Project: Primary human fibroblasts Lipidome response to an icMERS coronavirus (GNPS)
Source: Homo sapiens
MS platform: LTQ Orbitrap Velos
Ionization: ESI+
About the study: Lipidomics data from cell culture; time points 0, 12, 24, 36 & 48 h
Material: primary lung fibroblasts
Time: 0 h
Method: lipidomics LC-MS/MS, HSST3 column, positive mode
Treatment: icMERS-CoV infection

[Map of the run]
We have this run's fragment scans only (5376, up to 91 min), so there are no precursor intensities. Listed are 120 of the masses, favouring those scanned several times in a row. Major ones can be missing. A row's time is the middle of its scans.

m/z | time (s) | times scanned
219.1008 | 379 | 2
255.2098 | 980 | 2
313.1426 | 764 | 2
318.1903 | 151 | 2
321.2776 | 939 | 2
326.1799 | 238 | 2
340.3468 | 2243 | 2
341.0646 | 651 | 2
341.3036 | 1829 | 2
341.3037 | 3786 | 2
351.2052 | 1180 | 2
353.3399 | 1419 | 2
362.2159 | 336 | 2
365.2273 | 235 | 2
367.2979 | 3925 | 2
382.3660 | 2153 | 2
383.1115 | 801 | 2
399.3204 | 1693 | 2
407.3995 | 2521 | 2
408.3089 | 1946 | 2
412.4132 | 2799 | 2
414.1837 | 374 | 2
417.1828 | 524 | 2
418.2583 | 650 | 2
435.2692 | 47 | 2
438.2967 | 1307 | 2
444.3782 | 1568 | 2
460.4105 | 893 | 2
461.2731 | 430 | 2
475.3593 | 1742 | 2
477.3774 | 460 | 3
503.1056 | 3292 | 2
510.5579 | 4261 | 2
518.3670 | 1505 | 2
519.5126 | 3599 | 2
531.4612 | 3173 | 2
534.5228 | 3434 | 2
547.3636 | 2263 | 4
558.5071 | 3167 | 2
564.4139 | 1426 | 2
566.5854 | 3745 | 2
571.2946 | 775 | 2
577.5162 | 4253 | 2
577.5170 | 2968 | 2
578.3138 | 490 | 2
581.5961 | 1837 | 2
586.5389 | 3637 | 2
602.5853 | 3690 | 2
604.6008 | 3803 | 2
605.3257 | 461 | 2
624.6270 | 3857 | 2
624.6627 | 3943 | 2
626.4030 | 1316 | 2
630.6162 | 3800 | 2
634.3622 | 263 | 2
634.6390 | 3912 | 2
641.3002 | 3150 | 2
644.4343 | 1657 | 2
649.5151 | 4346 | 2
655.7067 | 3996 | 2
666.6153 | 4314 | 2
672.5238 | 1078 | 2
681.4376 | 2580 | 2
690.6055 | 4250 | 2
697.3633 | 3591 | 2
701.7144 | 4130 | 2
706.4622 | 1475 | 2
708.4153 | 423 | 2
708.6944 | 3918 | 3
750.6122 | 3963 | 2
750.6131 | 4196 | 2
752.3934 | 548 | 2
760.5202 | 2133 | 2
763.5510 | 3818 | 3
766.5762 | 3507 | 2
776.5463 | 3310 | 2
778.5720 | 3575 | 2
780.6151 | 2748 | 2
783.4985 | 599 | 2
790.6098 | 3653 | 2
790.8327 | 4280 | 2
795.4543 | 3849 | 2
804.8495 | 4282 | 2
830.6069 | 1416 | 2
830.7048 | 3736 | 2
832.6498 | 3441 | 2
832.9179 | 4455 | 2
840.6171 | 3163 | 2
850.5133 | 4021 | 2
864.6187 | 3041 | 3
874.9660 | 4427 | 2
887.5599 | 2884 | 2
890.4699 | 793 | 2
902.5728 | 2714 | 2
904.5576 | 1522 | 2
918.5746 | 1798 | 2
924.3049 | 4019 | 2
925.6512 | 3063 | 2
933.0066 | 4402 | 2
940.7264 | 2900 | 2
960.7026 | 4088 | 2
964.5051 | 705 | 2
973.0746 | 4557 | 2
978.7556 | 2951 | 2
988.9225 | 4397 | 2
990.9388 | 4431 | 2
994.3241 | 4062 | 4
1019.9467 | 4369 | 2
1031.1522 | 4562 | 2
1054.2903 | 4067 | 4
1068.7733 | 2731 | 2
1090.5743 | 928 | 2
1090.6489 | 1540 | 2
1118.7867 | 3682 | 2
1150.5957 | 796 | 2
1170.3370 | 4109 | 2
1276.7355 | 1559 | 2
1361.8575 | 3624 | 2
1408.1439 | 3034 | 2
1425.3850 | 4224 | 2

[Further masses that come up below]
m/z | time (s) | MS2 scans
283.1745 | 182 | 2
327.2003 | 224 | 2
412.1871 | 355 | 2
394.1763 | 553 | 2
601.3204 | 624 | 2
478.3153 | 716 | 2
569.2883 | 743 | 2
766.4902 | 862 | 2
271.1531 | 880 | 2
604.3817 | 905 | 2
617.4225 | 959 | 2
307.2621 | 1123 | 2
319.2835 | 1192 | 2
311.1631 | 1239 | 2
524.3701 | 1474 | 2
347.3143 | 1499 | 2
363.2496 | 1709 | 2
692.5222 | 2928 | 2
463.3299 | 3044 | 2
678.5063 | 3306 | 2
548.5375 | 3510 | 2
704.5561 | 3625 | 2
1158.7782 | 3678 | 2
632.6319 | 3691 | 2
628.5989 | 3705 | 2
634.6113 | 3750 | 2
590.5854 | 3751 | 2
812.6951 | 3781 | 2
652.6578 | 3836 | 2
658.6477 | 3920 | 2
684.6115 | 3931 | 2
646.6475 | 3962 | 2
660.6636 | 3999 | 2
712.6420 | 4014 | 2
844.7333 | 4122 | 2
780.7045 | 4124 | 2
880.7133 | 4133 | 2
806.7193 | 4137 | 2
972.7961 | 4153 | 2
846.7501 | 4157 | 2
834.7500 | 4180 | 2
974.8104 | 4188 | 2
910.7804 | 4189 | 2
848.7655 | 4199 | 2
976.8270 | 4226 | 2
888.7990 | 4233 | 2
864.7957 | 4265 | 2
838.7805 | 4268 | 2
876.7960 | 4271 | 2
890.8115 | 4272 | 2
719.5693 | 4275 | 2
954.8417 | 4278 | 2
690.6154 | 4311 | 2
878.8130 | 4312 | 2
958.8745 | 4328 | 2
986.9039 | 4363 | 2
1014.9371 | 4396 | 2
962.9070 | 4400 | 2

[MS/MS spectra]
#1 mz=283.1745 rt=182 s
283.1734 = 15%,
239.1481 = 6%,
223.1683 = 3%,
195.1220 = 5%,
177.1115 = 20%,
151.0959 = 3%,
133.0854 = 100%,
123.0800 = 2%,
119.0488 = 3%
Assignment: Hexaethylene glycol, OCCOCCOCCOCCOCCOCCO; C12H26O7, [M+H]+. No standard was run. Class: Organooxygen compounds.
Peak assignments: m/z 283.1734 C12H27O7+ precursor; m/z 239.1481 C10H23O6+ (C2H4O lost); m/z 195.1220 C8H19O5+ (C4H8O2 lost); m/z 177.1115 C8H17O4+; m/z 133.0854 C6H13O3+
Chance of each structure for C12H26O7 [M+H]+: Hexaethylene glycol, OCCOCCOCCOCCOCCOCCO: 95%; something else: 5%

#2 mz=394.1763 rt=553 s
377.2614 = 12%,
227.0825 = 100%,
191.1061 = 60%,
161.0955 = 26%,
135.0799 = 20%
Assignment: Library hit: Bisphenol A (3-chloro-2-hydroxypropyl) glycidyl ether; C21H25ClO4; [M+NH4]+; CC(C)(c1ccc(OCC(O)CCl)cc1)c1ccc(OCC2CO2)cc1.
Peak assignments: m/z 227.0825 C12H16ClO2+; m/z 191.1061 C12H15O2+; m/z 161.0955 C11H13O+; m/z 135.0799 C9H11O+

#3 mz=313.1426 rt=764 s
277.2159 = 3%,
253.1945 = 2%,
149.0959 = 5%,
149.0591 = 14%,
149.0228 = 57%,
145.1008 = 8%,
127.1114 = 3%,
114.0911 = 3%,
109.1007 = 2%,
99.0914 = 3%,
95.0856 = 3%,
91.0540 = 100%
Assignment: Benzyl butyl phthalate, CCCCOC(=O)c1ccccc1C(=O)OCc1ccccc1 or a close isomer (C19H20O4, [M+H]+). Class: Benzene and substituted derivatives.
Peak assignments: m/z 149.0959 C10H13O+; m/z 149.0591 C9H9O2+; m/z 149.0228 C8H5O3+; m/z 145.1008 C11H13+; m/z 91.0540 C7H7+

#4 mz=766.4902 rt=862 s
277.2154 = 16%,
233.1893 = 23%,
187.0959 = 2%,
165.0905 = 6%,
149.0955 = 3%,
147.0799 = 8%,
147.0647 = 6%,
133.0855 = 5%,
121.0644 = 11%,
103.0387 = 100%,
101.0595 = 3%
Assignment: [M+NH4]+ of C38H68O14; a weak lead is CCCCCCCCc1ccc(OCCOCCOCCOCCOCCOCCOCCOCCOCCOCCOCCOCC(=O)O)cc1 or something close to it.
Peak assignments: m/z 277.2154 C18H29O2+; m/z 233.1893 C16H25O+; m/z 165.0905 C10H13O2+; m/z 147.0799 C10H11O+; m/z 147.0647 C6H11O4+; m/z 133.0855 C6H13O3+; m/z 121.0644 C8H9O+; m/z 103.0387 C4H7O3+
Chance of each structure for C38H68O14 [M+NH4]+: CCCCCCCCc1ccc(OCCOCCOCCOCCOCCOCCOCCOCCOCCOCCOCCOCC(=O)O)cc1: 20%; CC(C)(C)CC(C)(C)c1ccc(OCCOCCOCCOCCOCCOCCOCCOCCOCCOCCOCCOCC(=O)O)cc1 (in silico): 13%; something else: 67%

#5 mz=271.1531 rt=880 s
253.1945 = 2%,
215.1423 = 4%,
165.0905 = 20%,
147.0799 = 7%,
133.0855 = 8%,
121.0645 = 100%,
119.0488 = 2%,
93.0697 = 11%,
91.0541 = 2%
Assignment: [M+H]+ of C14H22O5, probably 2-[2-[2-(2-phenoxyethoxy)ethoxy]ethoxy]ethanol, OCCOCCOCCOCCOc1ccccc1. Class: Phenol ethers.
Peak assignments: m/z 165.0905 C10H13O2+; m/z 147.0799 C10H11O+; m/z 133.0855 C6H13O3+; m/z 121.0645 C8H9O+; m/z 93.0697 C7H9+
Chance of each structure for C14H22O5 [M+H]+: 2-[2-[2-(2-phenoxyethoxy)ethoxy]ethoxy]ethanol, OCCOCCOCCOCCOc1ccccc1: 75%; something else: 25%

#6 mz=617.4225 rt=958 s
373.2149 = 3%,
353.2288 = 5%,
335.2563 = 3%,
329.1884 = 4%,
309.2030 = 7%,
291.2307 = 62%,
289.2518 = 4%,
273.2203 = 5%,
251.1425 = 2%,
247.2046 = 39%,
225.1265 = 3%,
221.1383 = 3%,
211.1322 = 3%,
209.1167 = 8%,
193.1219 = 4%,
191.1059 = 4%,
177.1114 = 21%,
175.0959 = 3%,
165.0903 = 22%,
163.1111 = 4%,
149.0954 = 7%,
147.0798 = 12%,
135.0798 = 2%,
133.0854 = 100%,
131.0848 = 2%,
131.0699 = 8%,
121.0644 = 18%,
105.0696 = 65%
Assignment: C33H60O10, [M+H]+: Nonoxynol-9 or an isomer (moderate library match). CCCCCCCCCc1ccc(OCCOCCOCCOCCOCCOCCOCCOCCOCCO)cc1.
Peak assignments: m/z 335.2563 C21H35O3+; m/z 291.2307 C19H31O2+; m/z 247.2046 C17H27O+; m/z 211.1322 C12H19O3+; m/z 209.1167 C12H17O3+; m/z 177.1114 C8H17O4+; m/z 165.0903 C10H13O2+; m/z 147.0798 C10H11O+; m/z 133.0854 C6H13O3+; m/z 121.0644 C8H9O+; m/z 105.0696 C8H9+

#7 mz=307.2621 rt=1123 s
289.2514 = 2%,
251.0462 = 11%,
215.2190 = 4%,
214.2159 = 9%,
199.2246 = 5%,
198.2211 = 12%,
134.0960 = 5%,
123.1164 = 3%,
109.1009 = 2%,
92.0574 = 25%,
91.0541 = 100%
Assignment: A weak lead: FA 18:3 ethyl ester, C20H34O2, [M+H]+.
Peak assignments: m/z 91.0541 C7H7+

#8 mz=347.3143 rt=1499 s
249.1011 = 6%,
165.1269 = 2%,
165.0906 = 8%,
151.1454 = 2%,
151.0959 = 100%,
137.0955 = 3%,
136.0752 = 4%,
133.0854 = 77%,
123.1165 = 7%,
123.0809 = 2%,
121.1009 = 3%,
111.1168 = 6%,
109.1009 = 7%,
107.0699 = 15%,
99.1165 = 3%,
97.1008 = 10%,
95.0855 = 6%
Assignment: [M+H]+ of C20H42O4; a weak lead is 2-[2-(2-tetradecoxyethoxy)ethoxy]ethanol, CCCCCCCCCCCCCCOCCOCCOCCO or something close to it.
Peak assignments: m/z 151.0959 C6H15O4+; m/z 123.1165 C9H15+; m/z 111.1168 C8H15+; m/z 109.1009 C8H13+; m/z 107.0699 C4H11O3+; m/z 97.1008 C7H13+; m/z 95.0855 C7H11+

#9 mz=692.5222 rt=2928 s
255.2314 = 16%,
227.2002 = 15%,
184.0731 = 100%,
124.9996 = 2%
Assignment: PC 29:0, C37H74NO8P, [M+H]+; phosphatidylcholine by its class-specific fragments.
Peak assignments: m/z 255.2314 C16H31O2+; m/z 227.2002 C14H27O2+; m/z 184.0731 C5H15NO4P+

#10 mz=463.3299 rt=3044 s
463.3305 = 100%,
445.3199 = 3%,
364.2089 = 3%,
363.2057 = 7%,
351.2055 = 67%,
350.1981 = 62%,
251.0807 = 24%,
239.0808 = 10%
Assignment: [M+H]+ of C30H42N2O2; a weak lead is 1,4-bis(octylamino)anthracene-9,10-dione, CCCCCCCCNc1ccc(NCCCCCCCC)c2c1C(=O)c1ccccc1C2=O or something close to it.
Peak assignments: m/z 463.3305 C30H43N2O2+ precursor; m/z 445.3199 C30H41N2O+ (H2O lost); m/z 363.2057 C23H27N2O2+; m/z 351.2055 C22H27N2O2+; m/z 350.1981 C22H26N2O2+•; m/z 251.0807 C15H11N2O2+; m/z 239.0808 C14H11N2O2+
Chance of each structure for C30H42N2O2 [M+H]+: 1,4-bis(octylamino)anthracene-9,10-dione, CCCCCCCCNc1ccc(NCCCCCCCC)c2c1C(=O)c1ccccc1C2=O: 20%; 1,4-bis(2-ethylhexylamino)anthracene-9,10-dione, CCCCC(CC)CNc1ccc(NCC(CC)CCCC)c2c1C(=O)c1ccccc1C2=O: 20%; something else: 60%

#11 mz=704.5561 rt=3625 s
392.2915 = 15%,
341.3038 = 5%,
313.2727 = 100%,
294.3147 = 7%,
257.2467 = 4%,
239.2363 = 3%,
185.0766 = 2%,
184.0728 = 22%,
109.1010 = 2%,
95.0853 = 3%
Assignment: [M+H]+ of PE O-34:1, C39H78NO7P.
Peak assignments: m/z 392.2915 C20H43NO4P+; m/z 341.3038 C21H41O3+; m/z 313.2727 C19H37O3+; m/z 294.3147 C20H40N+; m/z 257.2467 C16H33O2+; m/z 184.0728 C5H15NO4P+

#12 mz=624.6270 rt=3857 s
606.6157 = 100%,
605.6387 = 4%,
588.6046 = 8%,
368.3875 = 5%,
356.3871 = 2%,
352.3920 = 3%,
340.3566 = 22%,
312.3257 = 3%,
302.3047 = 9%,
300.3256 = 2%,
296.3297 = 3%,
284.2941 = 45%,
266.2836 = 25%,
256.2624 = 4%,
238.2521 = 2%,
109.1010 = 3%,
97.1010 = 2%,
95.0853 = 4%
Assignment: Cer 40:0;O2, C40H81NO3, [M+H]+ (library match).
Peak assignments: m/z 606.6157 C40H80NO2+ (H2O lost); m/z 588.6046 C40H78NO+ (2 H2O lost); m/z 368.3875 C24H50NO+; m/z 340.3566 C22H46NO+; m/z 302.3047 C18H40NO2+; m/z 284.2941 C18H38NO+; m/z 266.2836 C18H36N+; m/z 256.2624 C16H34NO+; m/z 238.2521 C16H32N+; m/z 109.1010 C8H13+; m/z 97.1010 C7H13+; m/z 95.0853 C7H11+

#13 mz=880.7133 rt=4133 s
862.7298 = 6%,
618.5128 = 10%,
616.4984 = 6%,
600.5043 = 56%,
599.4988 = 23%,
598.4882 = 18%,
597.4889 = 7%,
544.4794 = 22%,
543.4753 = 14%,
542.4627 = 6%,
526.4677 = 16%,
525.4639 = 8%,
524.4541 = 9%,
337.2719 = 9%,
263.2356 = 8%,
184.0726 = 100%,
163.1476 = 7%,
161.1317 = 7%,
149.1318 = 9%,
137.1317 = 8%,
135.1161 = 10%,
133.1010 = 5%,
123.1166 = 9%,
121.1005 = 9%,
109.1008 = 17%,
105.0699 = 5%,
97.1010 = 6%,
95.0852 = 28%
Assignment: [M+H]+ of PC O-44:4, C52H98NO7P (rule-based lipid annotation).
Peak assignments: m/z 543.4753 C36H63O3+; m/z 525.4639 C36H61O2+; m/z 337.2719 C21H37O3+; m/z 263.2356 C18H31O+; m/z 184.0726 C5H15NO4P+; m/z 163.1476 C12H19+; m/z 161.1317 C12H17+; m/z 149.1318 C11H17+; m/z 137.1317 C10H17+; m/z 135.1161 C10H15+; m/z 133.1010 C10H13+; m/z 123.1166 C9H15+; m/z 121.1005 C9H13+; m/z 109.1008 C8H13+; m/z 105.0699 C8H9+; m/z 97.1010 C7H13+; m/z 95.0852 C7H11+

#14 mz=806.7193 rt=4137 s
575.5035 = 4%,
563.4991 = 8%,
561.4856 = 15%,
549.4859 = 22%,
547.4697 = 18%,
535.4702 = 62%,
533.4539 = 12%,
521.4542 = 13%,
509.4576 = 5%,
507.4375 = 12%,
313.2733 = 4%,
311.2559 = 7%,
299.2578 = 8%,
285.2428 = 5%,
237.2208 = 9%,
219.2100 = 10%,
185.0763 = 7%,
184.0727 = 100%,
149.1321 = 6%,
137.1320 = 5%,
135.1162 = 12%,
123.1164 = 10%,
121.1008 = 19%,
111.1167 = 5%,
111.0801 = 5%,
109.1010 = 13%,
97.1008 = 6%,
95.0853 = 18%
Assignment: [M+NH4]+ of TG 47:2, C50H92O6 (rule-based lipid annotation).
Peak assignments: m/z 575.5035 C37H67O4+; m/z 561.4856 C36H65O4+; m/z 549.4859 C35H65O4+; m/z 547.4697 C35H63O4+; m/z 535.4702 C34H63O4+; m/z 533.4539 C34H61O4+; m/z 521.4542 C33H61O4+; m/z 507.4375 C32H59O4+; m/z 313.2733 C19H37O3+; m/z 311.2559 C19H35O3+; m/z 299.2578 C18H35O3+; m/z 285.2428 C17H33O3+; m/z 237.2208 C16H29O+; m/z 219.2100 C16H27+; m/z 149.1321 C11H17+; m/z 137.1320 C10H17+; m/z 135.1162 C10H15+; m/z 123.1164 C9H15+; m/z 121.1008 C9H13+; m/z 111.1167 C8H15+; m/z 111.0801 C7H11O+; m/z 109.1010 C8H13+; m/z 97.1008 C7H13+; m/z 95.0853 C7H11+

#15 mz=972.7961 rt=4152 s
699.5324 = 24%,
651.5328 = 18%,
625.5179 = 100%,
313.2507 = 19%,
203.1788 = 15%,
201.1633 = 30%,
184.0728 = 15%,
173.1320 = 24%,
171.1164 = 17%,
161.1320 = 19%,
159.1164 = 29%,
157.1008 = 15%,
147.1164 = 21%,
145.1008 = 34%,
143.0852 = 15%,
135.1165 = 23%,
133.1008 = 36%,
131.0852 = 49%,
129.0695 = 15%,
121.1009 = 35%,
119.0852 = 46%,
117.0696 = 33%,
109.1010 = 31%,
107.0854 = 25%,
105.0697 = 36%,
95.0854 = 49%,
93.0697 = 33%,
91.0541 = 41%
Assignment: [M+NH4]+ of TG 60:10, C63H102O6 (rule-based lipid annotation).
Peak assignments: m/z 699.5324 C47H71O4+; m/z 651.5328 C43H71O4+; m/z 625.5179 C41H69O4+; m/z 313.2507 C22H33O+; m/z 203.1788 C15H23+; m/z 201.1633 C15H21+; m/z 173.1320 C13H17+; m/z 171.1164 C13H15+; m/z 161.1320 C12H17+; m/z 159.1164 C12H15+; m/z 157.1008 C12H13+; m/z 147.1164 C11H15+; m/z 145.1008 C11H13+; m/z 143.0852 C11H11+; m/z 135.1165 C10H15+; m/z 133.1008 C10H13+; m/z 131.0852 C10H11+; m/z 129.0695 C10H9+; m/z 121.1009 C9H13+; m/z 119.0852 C9H11+; m/z 117.0696 C9H9+; m/z 109.1010 C8H13+; m/z 107.0854 C8H11+; m/z 105.0697 C8H9+; m/z 95.0854 C7H11+; m/z 93.0697 C7H9+; m/z 91.0541 C7H7+

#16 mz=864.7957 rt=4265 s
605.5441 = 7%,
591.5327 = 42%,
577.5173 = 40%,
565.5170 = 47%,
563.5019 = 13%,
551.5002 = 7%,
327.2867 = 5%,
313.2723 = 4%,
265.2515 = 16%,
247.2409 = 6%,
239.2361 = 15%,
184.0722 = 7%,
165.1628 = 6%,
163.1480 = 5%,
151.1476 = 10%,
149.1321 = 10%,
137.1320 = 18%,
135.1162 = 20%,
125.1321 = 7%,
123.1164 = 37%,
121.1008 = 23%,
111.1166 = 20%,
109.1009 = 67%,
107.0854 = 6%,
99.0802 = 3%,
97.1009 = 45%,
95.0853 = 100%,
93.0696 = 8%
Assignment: Level 3: TG 51:1 | C54H102O6 | [M+NH4]+.
Peak assignments: m/z 591.5327 C38H71O4+; m/z 577.5173 C37H69O4+; m/z 565.5170 C36H69O4+; m/z 563.5019 C36H67O4+; m/z 551.5002 C35H67O4+; m/z 265.2515 C18H33O+; m/z 247.2409 C18H31+; m/z 239.2361 C16H31O+; m/z 165.1628 C12H21+; m/z 163.1480 C12H19+; m/z 151.1476 C11H19+; m/z 149.1321 C11H17+; m/z 137.1320 C10H17+; m/z 135.1162 C10H15+; m/z 125.1321 C9H17+; m/z 123.1164 C9H15+; m/z 121.1008 C9H13+; m/z 111.1166 C8H15+; m/z 109.1009 C8H13+; m/z 107.0854 C8H11+; m/z 97.1009 C7H13+; m/z 95.0853 C7H11+; m/z 93.0696 C7H9+

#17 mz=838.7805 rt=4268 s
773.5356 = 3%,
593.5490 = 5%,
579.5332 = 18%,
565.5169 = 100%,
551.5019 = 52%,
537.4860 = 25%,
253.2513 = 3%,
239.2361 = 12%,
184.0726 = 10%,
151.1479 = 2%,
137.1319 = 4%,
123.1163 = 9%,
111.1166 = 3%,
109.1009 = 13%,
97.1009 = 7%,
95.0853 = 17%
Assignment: Lipid: TG 49:0 (C52H100O6, [M+NH4]+).
Peak assignments: m/z 593.5490 C38H73O4+; m/z 579.5332 C37H71O4+; m/z 565.5169 C36H69O4+; m/z 551.5019 C35H67O4+; m/z 537.4860 C34H65O4+; m/z 239.2361 C16H31O+; m/z 137.1319 C10H17+; m/z 123.1163 C9H15+; m/z 109.1009 C8H13+; m/z 97.1009 C7H13+; m/z 95.0853 C7H11+

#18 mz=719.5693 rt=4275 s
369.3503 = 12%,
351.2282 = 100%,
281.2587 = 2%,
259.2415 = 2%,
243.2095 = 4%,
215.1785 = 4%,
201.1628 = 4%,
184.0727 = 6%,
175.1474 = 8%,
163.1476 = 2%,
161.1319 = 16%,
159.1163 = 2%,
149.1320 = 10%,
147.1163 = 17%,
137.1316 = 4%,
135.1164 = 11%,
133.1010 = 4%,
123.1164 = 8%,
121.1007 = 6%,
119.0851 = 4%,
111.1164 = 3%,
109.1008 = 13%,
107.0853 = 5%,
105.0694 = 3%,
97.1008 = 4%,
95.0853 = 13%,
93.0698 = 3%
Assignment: Likely the lipid CE 22:6 (C49H76O2, [M+Na]+).
Peak assignments: m/z 369.3503 C27H45+; m/z 351.2282 C22H32NaO2+; m/z 175.1474 C13H19+; m/z 161.1319 C12H17+; m/z 149.1320 C11H17+; m/z 147.1163 C11H15+; m/z 135.1164 C10H15+; m/z 133.1010 C10H13+; m/z 123.1164 C9H15+; m/z 121.1007 C9H13+; m/z 119.0851 C9H11+; m/z 109.1008 C8H13+; m/z 107.0853 C8H11+; m/z 97.1008 C7H13+; m/z 95.0853 C7H11+

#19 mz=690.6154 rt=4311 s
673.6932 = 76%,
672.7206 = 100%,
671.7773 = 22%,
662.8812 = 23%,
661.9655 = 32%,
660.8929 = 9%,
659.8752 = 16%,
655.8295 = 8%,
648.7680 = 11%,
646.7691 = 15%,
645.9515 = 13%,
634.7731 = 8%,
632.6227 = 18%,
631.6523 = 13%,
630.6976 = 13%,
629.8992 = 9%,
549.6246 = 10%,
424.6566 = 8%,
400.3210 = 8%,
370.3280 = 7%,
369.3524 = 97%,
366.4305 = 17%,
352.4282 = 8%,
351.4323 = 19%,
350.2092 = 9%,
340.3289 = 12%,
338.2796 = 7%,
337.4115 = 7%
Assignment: Fragments are those of a cholesteryl ester. Mass fits CE 20:4, C47H76O2, as [M+NH4]+.
Peak assignments: m/z 632.6227 C46H80+•; m/z 400.3210 C26H42NO2+

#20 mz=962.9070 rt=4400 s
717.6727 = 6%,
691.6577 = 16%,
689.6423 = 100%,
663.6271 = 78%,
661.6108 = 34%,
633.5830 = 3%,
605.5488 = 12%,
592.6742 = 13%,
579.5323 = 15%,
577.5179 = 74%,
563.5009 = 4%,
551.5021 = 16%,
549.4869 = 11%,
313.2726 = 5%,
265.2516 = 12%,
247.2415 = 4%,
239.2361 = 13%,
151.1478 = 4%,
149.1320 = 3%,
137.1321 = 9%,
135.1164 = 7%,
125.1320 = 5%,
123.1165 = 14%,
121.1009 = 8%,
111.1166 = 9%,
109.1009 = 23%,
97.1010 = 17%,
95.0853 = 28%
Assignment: Lipid: TG 58:1 (C61H116O6, [M+NH4]+).
Peak assignments: m/z 717.6727 C47H89O4+; m/z 691.6577 C45H87O4+; m/z 689.6423 C45H85O4+; m/z 663.6271 C43H83O4+; m/z 661.6108 C43H81O4+; m/z 605.5488 C39H73O4+; m/z 592.6742 C41H86N+; m/z 579.5323 C37H71O4+; m/z 577.5179 C37H69O4+; m/z 551.5021 C35H67O4+; m/z 549.4869 C35H65O4+; m/z 313.2726 C19H37O3+; m/z 265.2516 C18H33O+; m/z 239.2361 C16H31O+; m/z 137.1321 C10H17+; m/z 135.1164 C10H15+; m/z 125.1320 C9H17+; m/z 123.1165 C9H15+; m/z 121.1009 C9H13+; m/z 111.1166 C8H15+; m/z 109.1009 C8H13+; m/z 97.1010 C7H13+; m/z 95.0853 C7H11+

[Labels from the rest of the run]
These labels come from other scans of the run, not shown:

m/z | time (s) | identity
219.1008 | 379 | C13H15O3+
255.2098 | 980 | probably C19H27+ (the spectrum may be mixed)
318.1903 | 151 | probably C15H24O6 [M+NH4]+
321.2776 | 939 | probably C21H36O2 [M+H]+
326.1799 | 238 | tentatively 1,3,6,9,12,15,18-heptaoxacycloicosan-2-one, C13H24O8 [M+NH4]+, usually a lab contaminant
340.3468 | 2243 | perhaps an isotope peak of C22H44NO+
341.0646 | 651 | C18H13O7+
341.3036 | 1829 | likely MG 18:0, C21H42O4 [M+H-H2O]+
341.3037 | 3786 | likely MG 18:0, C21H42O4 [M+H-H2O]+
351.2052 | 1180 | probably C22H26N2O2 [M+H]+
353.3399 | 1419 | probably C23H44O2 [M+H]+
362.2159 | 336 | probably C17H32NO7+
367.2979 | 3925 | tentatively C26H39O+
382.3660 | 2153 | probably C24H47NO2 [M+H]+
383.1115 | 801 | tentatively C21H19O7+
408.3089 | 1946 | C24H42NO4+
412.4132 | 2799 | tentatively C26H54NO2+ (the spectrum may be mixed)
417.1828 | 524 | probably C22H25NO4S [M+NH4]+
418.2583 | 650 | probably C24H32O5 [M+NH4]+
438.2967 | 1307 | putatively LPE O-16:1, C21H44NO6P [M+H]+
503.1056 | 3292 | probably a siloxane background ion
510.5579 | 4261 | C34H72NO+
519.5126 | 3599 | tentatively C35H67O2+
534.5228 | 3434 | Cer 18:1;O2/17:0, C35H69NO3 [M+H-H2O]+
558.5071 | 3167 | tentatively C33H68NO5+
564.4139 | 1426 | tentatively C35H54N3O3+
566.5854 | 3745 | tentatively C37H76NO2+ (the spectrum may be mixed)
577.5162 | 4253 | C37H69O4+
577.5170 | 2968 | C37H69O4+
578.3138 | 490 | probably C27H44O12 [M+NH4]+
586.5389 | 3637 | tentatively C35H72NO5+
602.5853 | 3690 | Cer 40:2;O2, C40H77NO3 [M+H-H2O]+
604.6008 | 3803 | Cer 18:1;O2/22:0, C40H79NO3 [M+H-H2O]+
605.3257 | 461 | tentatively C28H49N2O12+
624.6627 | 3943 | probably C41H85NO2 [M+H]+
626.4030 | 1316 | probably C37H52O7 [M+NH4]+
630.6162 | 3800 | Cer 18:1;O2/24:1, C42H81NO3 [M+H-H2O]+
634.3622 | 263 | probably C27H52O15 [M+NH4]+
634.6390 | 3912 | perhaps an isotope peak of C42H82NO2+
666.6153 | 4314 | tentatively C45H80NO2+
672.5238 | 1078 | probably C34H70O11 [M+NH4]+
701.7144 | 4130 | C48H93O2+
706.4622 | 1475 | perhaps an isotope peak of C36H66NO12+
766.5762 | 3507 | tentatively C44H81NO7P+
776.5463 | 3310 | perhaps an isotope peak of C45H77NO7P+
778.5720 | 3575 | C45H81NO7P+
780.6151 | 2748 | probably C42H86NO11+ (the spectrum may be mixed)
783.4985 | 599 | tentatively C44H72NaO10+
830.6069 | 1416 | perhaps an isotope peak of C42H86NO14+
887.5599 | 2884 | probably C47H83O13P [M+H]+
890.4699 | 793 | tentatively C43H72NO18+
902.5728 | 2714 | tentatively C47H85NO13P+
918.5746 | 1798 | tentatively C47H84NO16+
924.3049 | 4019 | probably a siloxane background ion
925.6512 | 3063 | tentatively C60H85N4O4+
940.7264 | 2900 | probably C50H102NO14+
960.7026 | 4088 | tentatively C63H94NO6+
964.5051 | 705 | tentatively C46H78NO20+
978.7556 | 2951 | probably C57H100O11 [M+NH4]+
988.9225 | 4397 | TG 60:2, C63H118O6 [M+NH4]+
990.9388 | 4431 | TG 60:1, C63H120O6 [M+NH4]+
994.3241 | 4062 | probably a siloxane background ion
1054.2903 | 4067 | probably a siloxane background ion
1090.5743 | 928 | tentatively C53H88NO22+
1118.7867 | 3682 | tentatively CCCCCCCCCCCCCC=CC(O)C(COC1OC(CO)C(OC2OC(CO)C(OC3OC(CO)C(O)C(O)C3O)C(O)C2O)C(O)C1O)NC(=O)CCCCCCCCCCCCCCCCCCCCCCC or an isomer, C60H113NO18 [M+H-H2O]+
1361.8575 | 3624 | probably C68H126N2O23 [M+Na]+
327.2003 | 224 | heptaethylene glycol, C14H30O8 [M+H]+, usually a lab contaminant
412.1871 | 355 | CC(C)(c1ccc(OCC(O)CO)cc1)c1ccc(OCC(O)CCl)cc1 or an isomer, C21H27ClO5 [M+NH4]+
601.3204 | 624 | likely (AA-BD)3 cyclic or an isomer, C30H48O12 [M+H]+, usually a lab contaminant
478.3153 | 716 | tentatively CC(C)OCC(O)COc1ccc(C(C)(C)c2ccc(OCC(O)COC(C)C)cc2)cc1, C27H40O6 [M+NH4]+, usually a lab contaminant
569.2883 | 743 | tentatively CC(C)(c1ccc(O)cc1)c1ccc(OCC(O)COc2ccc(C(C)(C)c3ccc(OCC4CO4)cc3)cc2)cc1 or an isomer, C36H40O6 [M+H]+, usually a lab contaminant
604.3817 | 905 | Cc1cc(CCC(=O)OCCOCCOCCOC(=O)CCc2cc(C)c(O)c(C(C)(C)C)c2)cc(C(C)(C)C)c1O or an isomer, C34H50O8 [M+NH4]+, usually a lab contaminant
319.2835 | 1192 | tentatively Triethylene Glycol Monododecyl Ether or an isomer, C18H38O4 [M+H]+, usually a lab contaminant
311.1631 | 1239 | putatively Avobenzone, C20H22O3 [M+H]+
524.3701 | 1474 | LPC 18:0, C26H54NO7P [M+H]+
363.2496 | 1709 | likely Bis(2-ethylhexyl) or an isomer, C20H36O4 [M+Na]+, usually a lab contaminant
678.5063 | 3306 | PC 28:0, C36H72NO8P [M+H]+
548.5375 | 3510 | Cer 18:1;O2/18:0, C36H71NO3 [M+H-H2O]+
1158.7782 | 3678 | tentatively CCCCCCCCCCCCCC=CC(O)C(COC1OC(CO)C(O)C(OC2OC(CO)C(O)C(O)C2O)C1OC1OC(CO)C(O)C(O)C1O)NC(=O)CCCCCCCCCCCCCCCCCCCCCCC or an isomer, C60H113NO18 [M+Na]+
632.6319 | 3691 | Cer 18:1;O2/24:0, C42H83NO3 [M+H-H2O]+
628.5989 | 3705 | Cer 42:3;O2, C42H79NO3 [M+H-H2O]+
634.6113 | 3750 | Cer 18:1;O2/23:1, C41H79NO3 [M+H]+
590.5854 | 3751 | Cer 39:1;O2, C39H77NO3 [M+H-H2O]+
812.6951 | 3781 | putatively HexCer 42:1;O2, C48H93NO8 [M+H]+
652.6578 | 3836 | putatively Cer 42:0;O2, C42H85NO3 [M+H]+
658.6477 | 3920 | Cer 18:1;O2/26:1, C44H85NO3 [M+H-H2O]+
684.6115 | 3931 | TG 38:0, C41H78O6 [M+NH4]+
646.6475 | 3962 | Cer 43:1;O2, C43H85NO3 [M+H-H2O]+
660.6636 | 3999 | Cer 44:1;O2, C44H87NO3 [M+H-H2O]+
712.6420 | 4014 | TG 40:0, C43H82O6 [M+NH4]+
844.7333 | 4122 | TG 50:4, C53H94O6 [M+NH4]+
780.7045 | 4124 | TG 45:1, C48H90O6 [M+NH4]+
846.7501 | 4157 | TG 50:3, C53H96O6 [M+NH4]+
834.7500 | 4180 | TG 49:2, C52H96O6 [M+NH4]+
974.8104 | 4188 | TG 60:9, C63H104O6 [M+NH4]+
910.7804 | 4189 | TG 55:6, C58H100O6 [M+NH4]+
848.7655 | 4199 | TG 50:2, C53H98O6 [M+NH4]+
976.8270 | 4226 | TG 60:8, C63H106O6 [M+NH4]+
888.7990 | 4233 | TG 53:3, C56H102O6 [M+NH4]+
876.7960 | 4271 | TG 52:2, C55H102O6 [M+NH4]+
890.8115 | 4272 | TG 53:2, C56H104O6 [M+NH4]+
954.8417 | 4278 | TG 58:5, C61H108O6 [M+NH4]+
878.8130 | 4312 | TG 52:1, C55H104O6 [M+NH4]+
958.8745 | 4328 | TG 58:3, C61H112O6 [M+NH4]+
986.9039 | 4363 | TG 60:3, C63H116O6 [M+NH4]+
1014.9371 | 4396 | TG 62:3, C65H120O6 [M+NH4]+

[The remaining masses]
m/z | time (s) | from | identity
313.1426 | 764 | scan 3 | Benzyl butyl phthalate or an isomer, C19H20O4 [M+H]+, usually a lab contaminant
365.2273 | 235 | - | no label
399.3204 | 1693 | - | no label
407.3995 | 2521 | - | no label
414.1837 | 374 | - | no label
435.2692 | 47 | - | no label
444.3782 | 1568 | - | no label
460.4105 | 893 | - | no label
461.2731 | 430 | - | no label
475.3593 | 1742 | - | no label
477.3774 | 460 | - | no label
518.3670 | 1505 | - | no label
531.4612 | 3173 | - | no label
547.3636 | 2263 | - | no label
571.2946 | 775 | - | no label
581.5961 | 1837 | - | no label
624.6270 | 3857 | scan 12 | putatively Cer 40:0;O2, C40H81NO3 [M+H]+
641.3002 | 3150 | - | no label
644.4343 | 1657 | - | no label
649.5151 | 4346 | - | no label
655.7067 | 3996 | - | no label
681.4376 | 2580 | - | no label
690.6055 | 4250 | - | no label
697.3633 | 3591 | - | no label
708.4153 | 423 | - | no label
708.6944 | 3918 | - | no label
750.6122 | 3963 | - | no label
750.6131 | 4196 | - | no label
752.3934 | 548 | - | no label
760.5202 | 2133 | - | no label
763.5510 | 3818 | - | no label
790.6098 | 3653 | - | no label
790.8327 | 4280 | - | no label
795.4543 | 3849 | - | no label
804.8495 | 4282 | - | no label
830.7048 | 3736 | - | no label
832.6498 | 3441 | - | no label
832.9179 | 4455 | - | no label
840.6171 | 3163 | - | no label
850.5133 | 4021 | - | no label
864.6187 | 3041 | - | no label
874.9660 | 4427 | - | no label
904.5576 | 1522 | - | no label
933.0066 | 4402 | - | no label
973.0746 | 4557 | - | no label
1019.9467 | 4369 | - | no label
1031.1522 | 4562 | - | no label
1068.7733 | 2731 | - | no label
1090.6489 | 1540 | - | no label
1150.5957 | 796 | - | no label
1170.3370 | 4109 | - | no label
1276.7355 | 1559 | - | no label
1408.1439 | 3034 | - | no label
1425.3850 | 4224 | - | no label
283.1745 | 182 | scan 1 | Hexaethylene glycol, C12H26O7 [M+H]+, usually a lab contaminant
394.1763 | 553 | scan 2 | putatively Bisphenol A (3-chloro-2-hydroxypropyl) glycidyl ether, C21H25ClO4 [M+NH4]+, usually a lab contaminant
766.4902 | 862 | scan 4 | tentatively CCCCCCCCc1ccc(OCCOCCOCCOCCOCCOCCOCCOCCOCCOCCOCCOCC(=O)O)cc1 or an isomer, C38H68O14 [M+NH4]+, usually a lab contaminant
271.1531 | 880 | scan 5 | likely 2-[2-[2-(2-phenoxyethoxy)ethoxy]ethoxy]ethanol, C14H22O5 [M+H]+, usually a lab contaminant
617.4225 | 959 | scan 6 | tentatively Nonoxynol-9 or an isomer, C33H60O10 [M+H]+, usually a lab contaminant
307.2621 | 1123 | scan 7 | tentatively FA 18:3 ethyl ester, C20H34O2 [M+H]+
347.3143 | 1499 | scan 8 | tentatively 2-[2-(2-tetradecoxyethoxy)ethoxy]ethanol or an isomer, C20H42O4 [M+H]+, usually a lab contaminant
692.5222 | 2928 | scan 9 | PC 29:0, C37H74NO8P [M+H]+
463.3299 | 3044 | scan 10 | tentatively 1,4-bis(octylamino)anthracene-9,10-dione or an isomer, C30H42N2O2 [M+H]+, usually a lab contaminant
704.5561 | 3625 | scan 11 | PE O-34:1, C39H78NO7P [M+H]+
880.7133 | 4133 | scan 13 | PC O-44:4, C52H98NO7P [M+H]+
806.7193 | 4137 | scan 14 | TG 47:2, C50H92O6 [M+NH4]+
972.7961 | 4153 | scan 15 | TG 60:10, C63H102O6 [M+NH4]+
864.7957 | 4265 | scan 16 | TG 51:1, C54H102O6 [M+NH4]+
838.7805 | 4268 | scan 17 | TG 49:0, C52H100O6 [M+NH4]+
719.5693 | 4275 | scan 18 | likely CE 22:6, C49H76O2 [M+Na]+
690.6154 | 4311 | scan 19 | CE 20:4, C47H76O2 [M+NH4]+
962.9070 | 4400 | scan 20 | TG 58:1, C61H116O6 [M+NH4]+

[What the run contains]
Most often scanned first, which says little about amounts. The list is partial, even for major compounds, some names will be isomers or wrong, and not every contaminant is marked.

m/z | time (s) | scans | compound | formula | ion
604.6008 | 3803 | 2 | Cer 18:1;O2/22:0 | C40H79NO3 | [M+H-H2O]+
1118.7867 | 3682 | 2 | tentatively CCCCCCCCCCCCCC=CC(O)C(COC1OC(CO)C(OC2OC(CO)C(OC3OC(CO)C(O)C(O)C3O)C(O)C2O)C(O)C1O)NC(=O)CCCCCCCCCCCCCCCCCCCCCCC or an isomer | C60H113NO18 | [M+H-H2O]+
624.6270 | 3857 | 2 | putatively Cer 40:0;O2 | C40H81NO3 | [M+H]+
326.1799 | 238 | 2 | tentatively 1,3,6,9,12,15,18-heptaoxacycloicosan-2-one, usually a lab contaminant | C13H24O8 | [M+NH4]+
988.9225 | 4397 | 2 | TG 60:2 | C63H118O6 | [M+NH4]+
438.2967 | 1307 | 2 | putatively LPE O-16:1 | C21H44NO6P | [M+H]+
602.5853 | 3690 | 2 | Cer 40:2;O2 | C40H77NO3 | [M+H-H2O]+
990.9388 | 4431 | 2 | TG 60:1 | C63H120O6 | [M+NH4]+
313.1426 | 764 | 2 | Benzyl butyl phthalate or an isomer, usually a lab contaminant | C19H20O4 | [M+H]+
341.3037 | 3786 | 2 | likely MG 18:0 | C21H42O4 | [M+H-H2O]+
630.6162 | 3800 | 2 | Cer 18:1;O2/24:1 | C42H81NO3 | [M+H-H2O]+
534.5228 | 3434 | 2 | Cer 18:1;O2/17:0 | C35H69NO3 | [M+H-H2O]+
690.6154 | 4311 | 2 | CE 20:4 | C47H76O2 | [M+NH4]+
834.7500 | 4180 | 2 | TG 49:2 | C52H96O6 | [M+NH4]+
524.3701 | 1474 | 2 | LPC 18:0 | C26H54NO7P | [M+H]+
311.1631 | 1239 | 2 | putatively Avobenzone | C20H22O3 | [M+H]+
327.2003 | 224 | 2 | heptaethylene glycol, usually a lab contaminant | C14H30O8 | [M+H]+
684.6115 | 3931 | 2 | TG 38:0 | C41H78O6 | [M+NH4]+
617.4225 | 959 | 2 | tentatively Nonoxynol-9 or an isomer, usually a lab contaminant | C33H60O10 | [M+H]+
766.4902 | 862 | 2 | tentatively CCCCCCCCc1ccc(OCCOCCOCCOCCOCCOCCOCCOCCOCCOCCOCCOCC(=O)O)cc1 or an isomer, usually a lab contaminant | C38H68O14 | [M+NH4]+
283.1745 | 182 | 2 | Hexaethylene glycol, usually a lab contaminant | C12H26O7 | [M+H]+
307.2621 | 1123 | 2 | tentatively FA 18:3 ethyl ester | C20H34O2 | [M+H]+
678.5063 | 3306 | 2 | PC 28:0 | C36H72NO8P | [M+H]+
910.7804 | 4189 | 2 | TG 55:6 | C58H100O6 | [M+NH4]+
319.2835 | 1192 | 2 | tentatively Triethylene Glycol Monododecyl Ether or an isomer, usually a lab contaminant | C18H38O4 | [M+H]+
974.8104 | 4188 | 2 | TG 60:9 | C63H104O6 | [M+NH4]+
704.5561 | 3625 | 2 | PE O-34:1 | C39H78NO7P | [M+H]+
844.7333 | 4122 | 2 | TG 50:4 | C53H94O6 | [M+NH4]+
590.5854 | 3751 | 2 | Cer 39:1;O2 | C39H77NO3 | [M+H-H2O]+
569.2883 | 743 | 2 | tentatively CC(C)(c1ccc(O)cc1)c1ccc(OCC(O)COc2ccc(C(C)(C)c3ccc(OCC4CO4)cc3)cc2)cc1 or an isomer, usually a lab contaminant | C36H40O6 | [M+H]+
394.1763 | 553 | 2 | putatively Bisphenol A (3-chloro-2-hydroxypropyl) glycidyl ether, usually a lab contaminant | C21H25ClO4 | [M+NH4]+
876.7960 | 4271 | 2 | TG 52:2 | C55H102O6 | [M+NH4]+
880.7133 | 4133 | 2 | PC O-44:4 | C52H98NO7P | [M+H]+
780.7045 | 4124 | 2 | TG 45:1 | C48H90O6 | [M+NH4]+
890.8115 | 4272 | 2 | TG 53:2 | C56H104O6 | [M+NH4]+
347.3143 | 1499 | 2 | tentatively 2-[2-(2-tetradecoxyethoxy)ethoxy]ethanol or an isomer, usually a lab contaminant | C20H42O4 | [M+H]+
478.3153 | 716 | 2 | tentatively CC(C)OCC(O)COc1ccc(C(C)(C)c2ccc(OCC(O)COC(C)C)cc2)cc1, usually a lab contaminant | C27H40O6 | [M+NH4]+
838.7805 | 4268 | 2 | TG 49:0 | C52H100O6 | [M+NH4]+
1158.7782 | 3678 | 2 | tentatively CCCCCCCCCCCCCC=CC(O)C(COC1OC(CO)C(O)C(OC2OC(CO)C(O)C(O)C2O)C1OC1OC(CO)C(O)C(O)C1O)NC(=O)CCCCCCCCCCCCCCCCCCCCCCC or an isomer | C60H113NO18 | [M+Na]+
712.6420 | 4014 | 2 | TG 40:0 | C43H82O6 | [M+NH4]+
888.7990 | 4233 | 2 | TG 53:3 | C56H102O6 | [M+NH4]+
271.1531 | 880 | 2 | likely 2-[2-[2-(2-phenoxyethoxy)ethoxy]ethoxy]ethanol, usually a lab contaminant | C14H22O5 | [M+H]+
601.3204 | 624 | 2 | likely (AA-BD)3 cyclic or an isomer, usually a lab contaminant | C30H48O12 | [M+H]+
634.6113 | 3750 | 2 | Cer 18:1;O2/23:1 | C41H79NO3 | [M+H]+
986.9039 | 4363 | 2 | TG 60:3 | C63H116O6 | [M+NH4]+
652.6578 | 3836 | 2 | putatively Cer 42:0;O2 | C42H85NO3 | [M+H]+
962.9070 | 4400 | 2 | TG 58:1 | C61H116O6 | [M+NH4]+
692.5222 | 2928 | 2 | PC 29:0 | C37H74NO8P | [M+H]+
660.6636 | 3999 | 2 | Cer 44:1;O2 | C44H87NO3 | [M+H-H2O]+
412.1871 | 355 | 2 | CC(C)(c1ccc(OCC(O)CO)cc1)c1ccc(OCC(O)CCl)cc1 or an isomer | C21H27ClO5 | [M+NH4]+
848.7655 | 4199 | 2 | TG 50:2 | C53H98O6 | [M+NH4]+
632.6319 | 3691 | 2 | Cer 18:1;O2/24:0 | C42H83NO3 | [M+H-H2O]+
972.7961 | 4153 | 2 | TG 60:10 | C63H102O6 | [M+NH4]+
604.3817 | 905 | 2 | Cc1cc(CCC(=O)OCCOCCOCCOC(=O)CCc2cc(C)c(O)c(C(C)(C)C)c2)cc(C(C)(C)C)c1O or an isomer, usually a lab contaminant | C34H50O8 | [M+NH4]+
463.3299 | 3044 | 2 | tentatively 1,4-bis(octylamino)anthracene-9,10-dione or an isomer, usually a lab contaminant | C30H42N2O2 | [M+H]+
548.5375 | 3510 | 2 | Cer 18:1;O2/18:0 | C36H71NO3 | [M+H-H2O]+
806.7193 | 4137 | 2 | TG 47:2 | C50H92O6 | [M+NH4]+
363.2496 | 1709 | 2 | likely Bis(2-ethylhexyl) or an isomer, usually a lab contaminant | C20H36O4 | [M+Na]+
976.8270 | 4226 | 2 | TG 60:8 | C63H106O6 | [M+NH4]+
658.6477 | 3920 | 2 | Cer 18:1;O2/26:1 | C44H85NO3 | [M+H-H2O]+
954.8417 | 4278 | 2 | TG 58:5 | C61H108O6 | [M+NH4]+
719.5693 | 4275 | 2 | likely CE 22:6 | C49H76O2 | [M+Na]+
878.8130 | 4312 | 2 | TG 52:1 | C55H104O6 | [M+NH4]+
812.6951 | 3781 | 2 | putatively HexCer 42:1;O2 | C48H93NO8 | [M+H]+
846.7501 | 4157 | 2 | TG 50:3 | C53H96O6 | [M+NH4]+
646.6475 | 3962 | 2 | Cer 43:1;O2 | C43H85NO3 | [M+H-H2O]+
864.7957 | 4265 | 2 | TG 51:1 | C54H102O6 | [M+NH4]+
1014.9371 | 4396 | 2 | TG 62:3 | C65H120O6 | [M+NH4]+
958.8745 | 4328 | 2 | TG 58:3 | C61H112O6 | [M+NH4]+
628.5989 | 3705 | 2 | Cer 42:3;O2 | C42H79NO3 | [M+H-H2O]+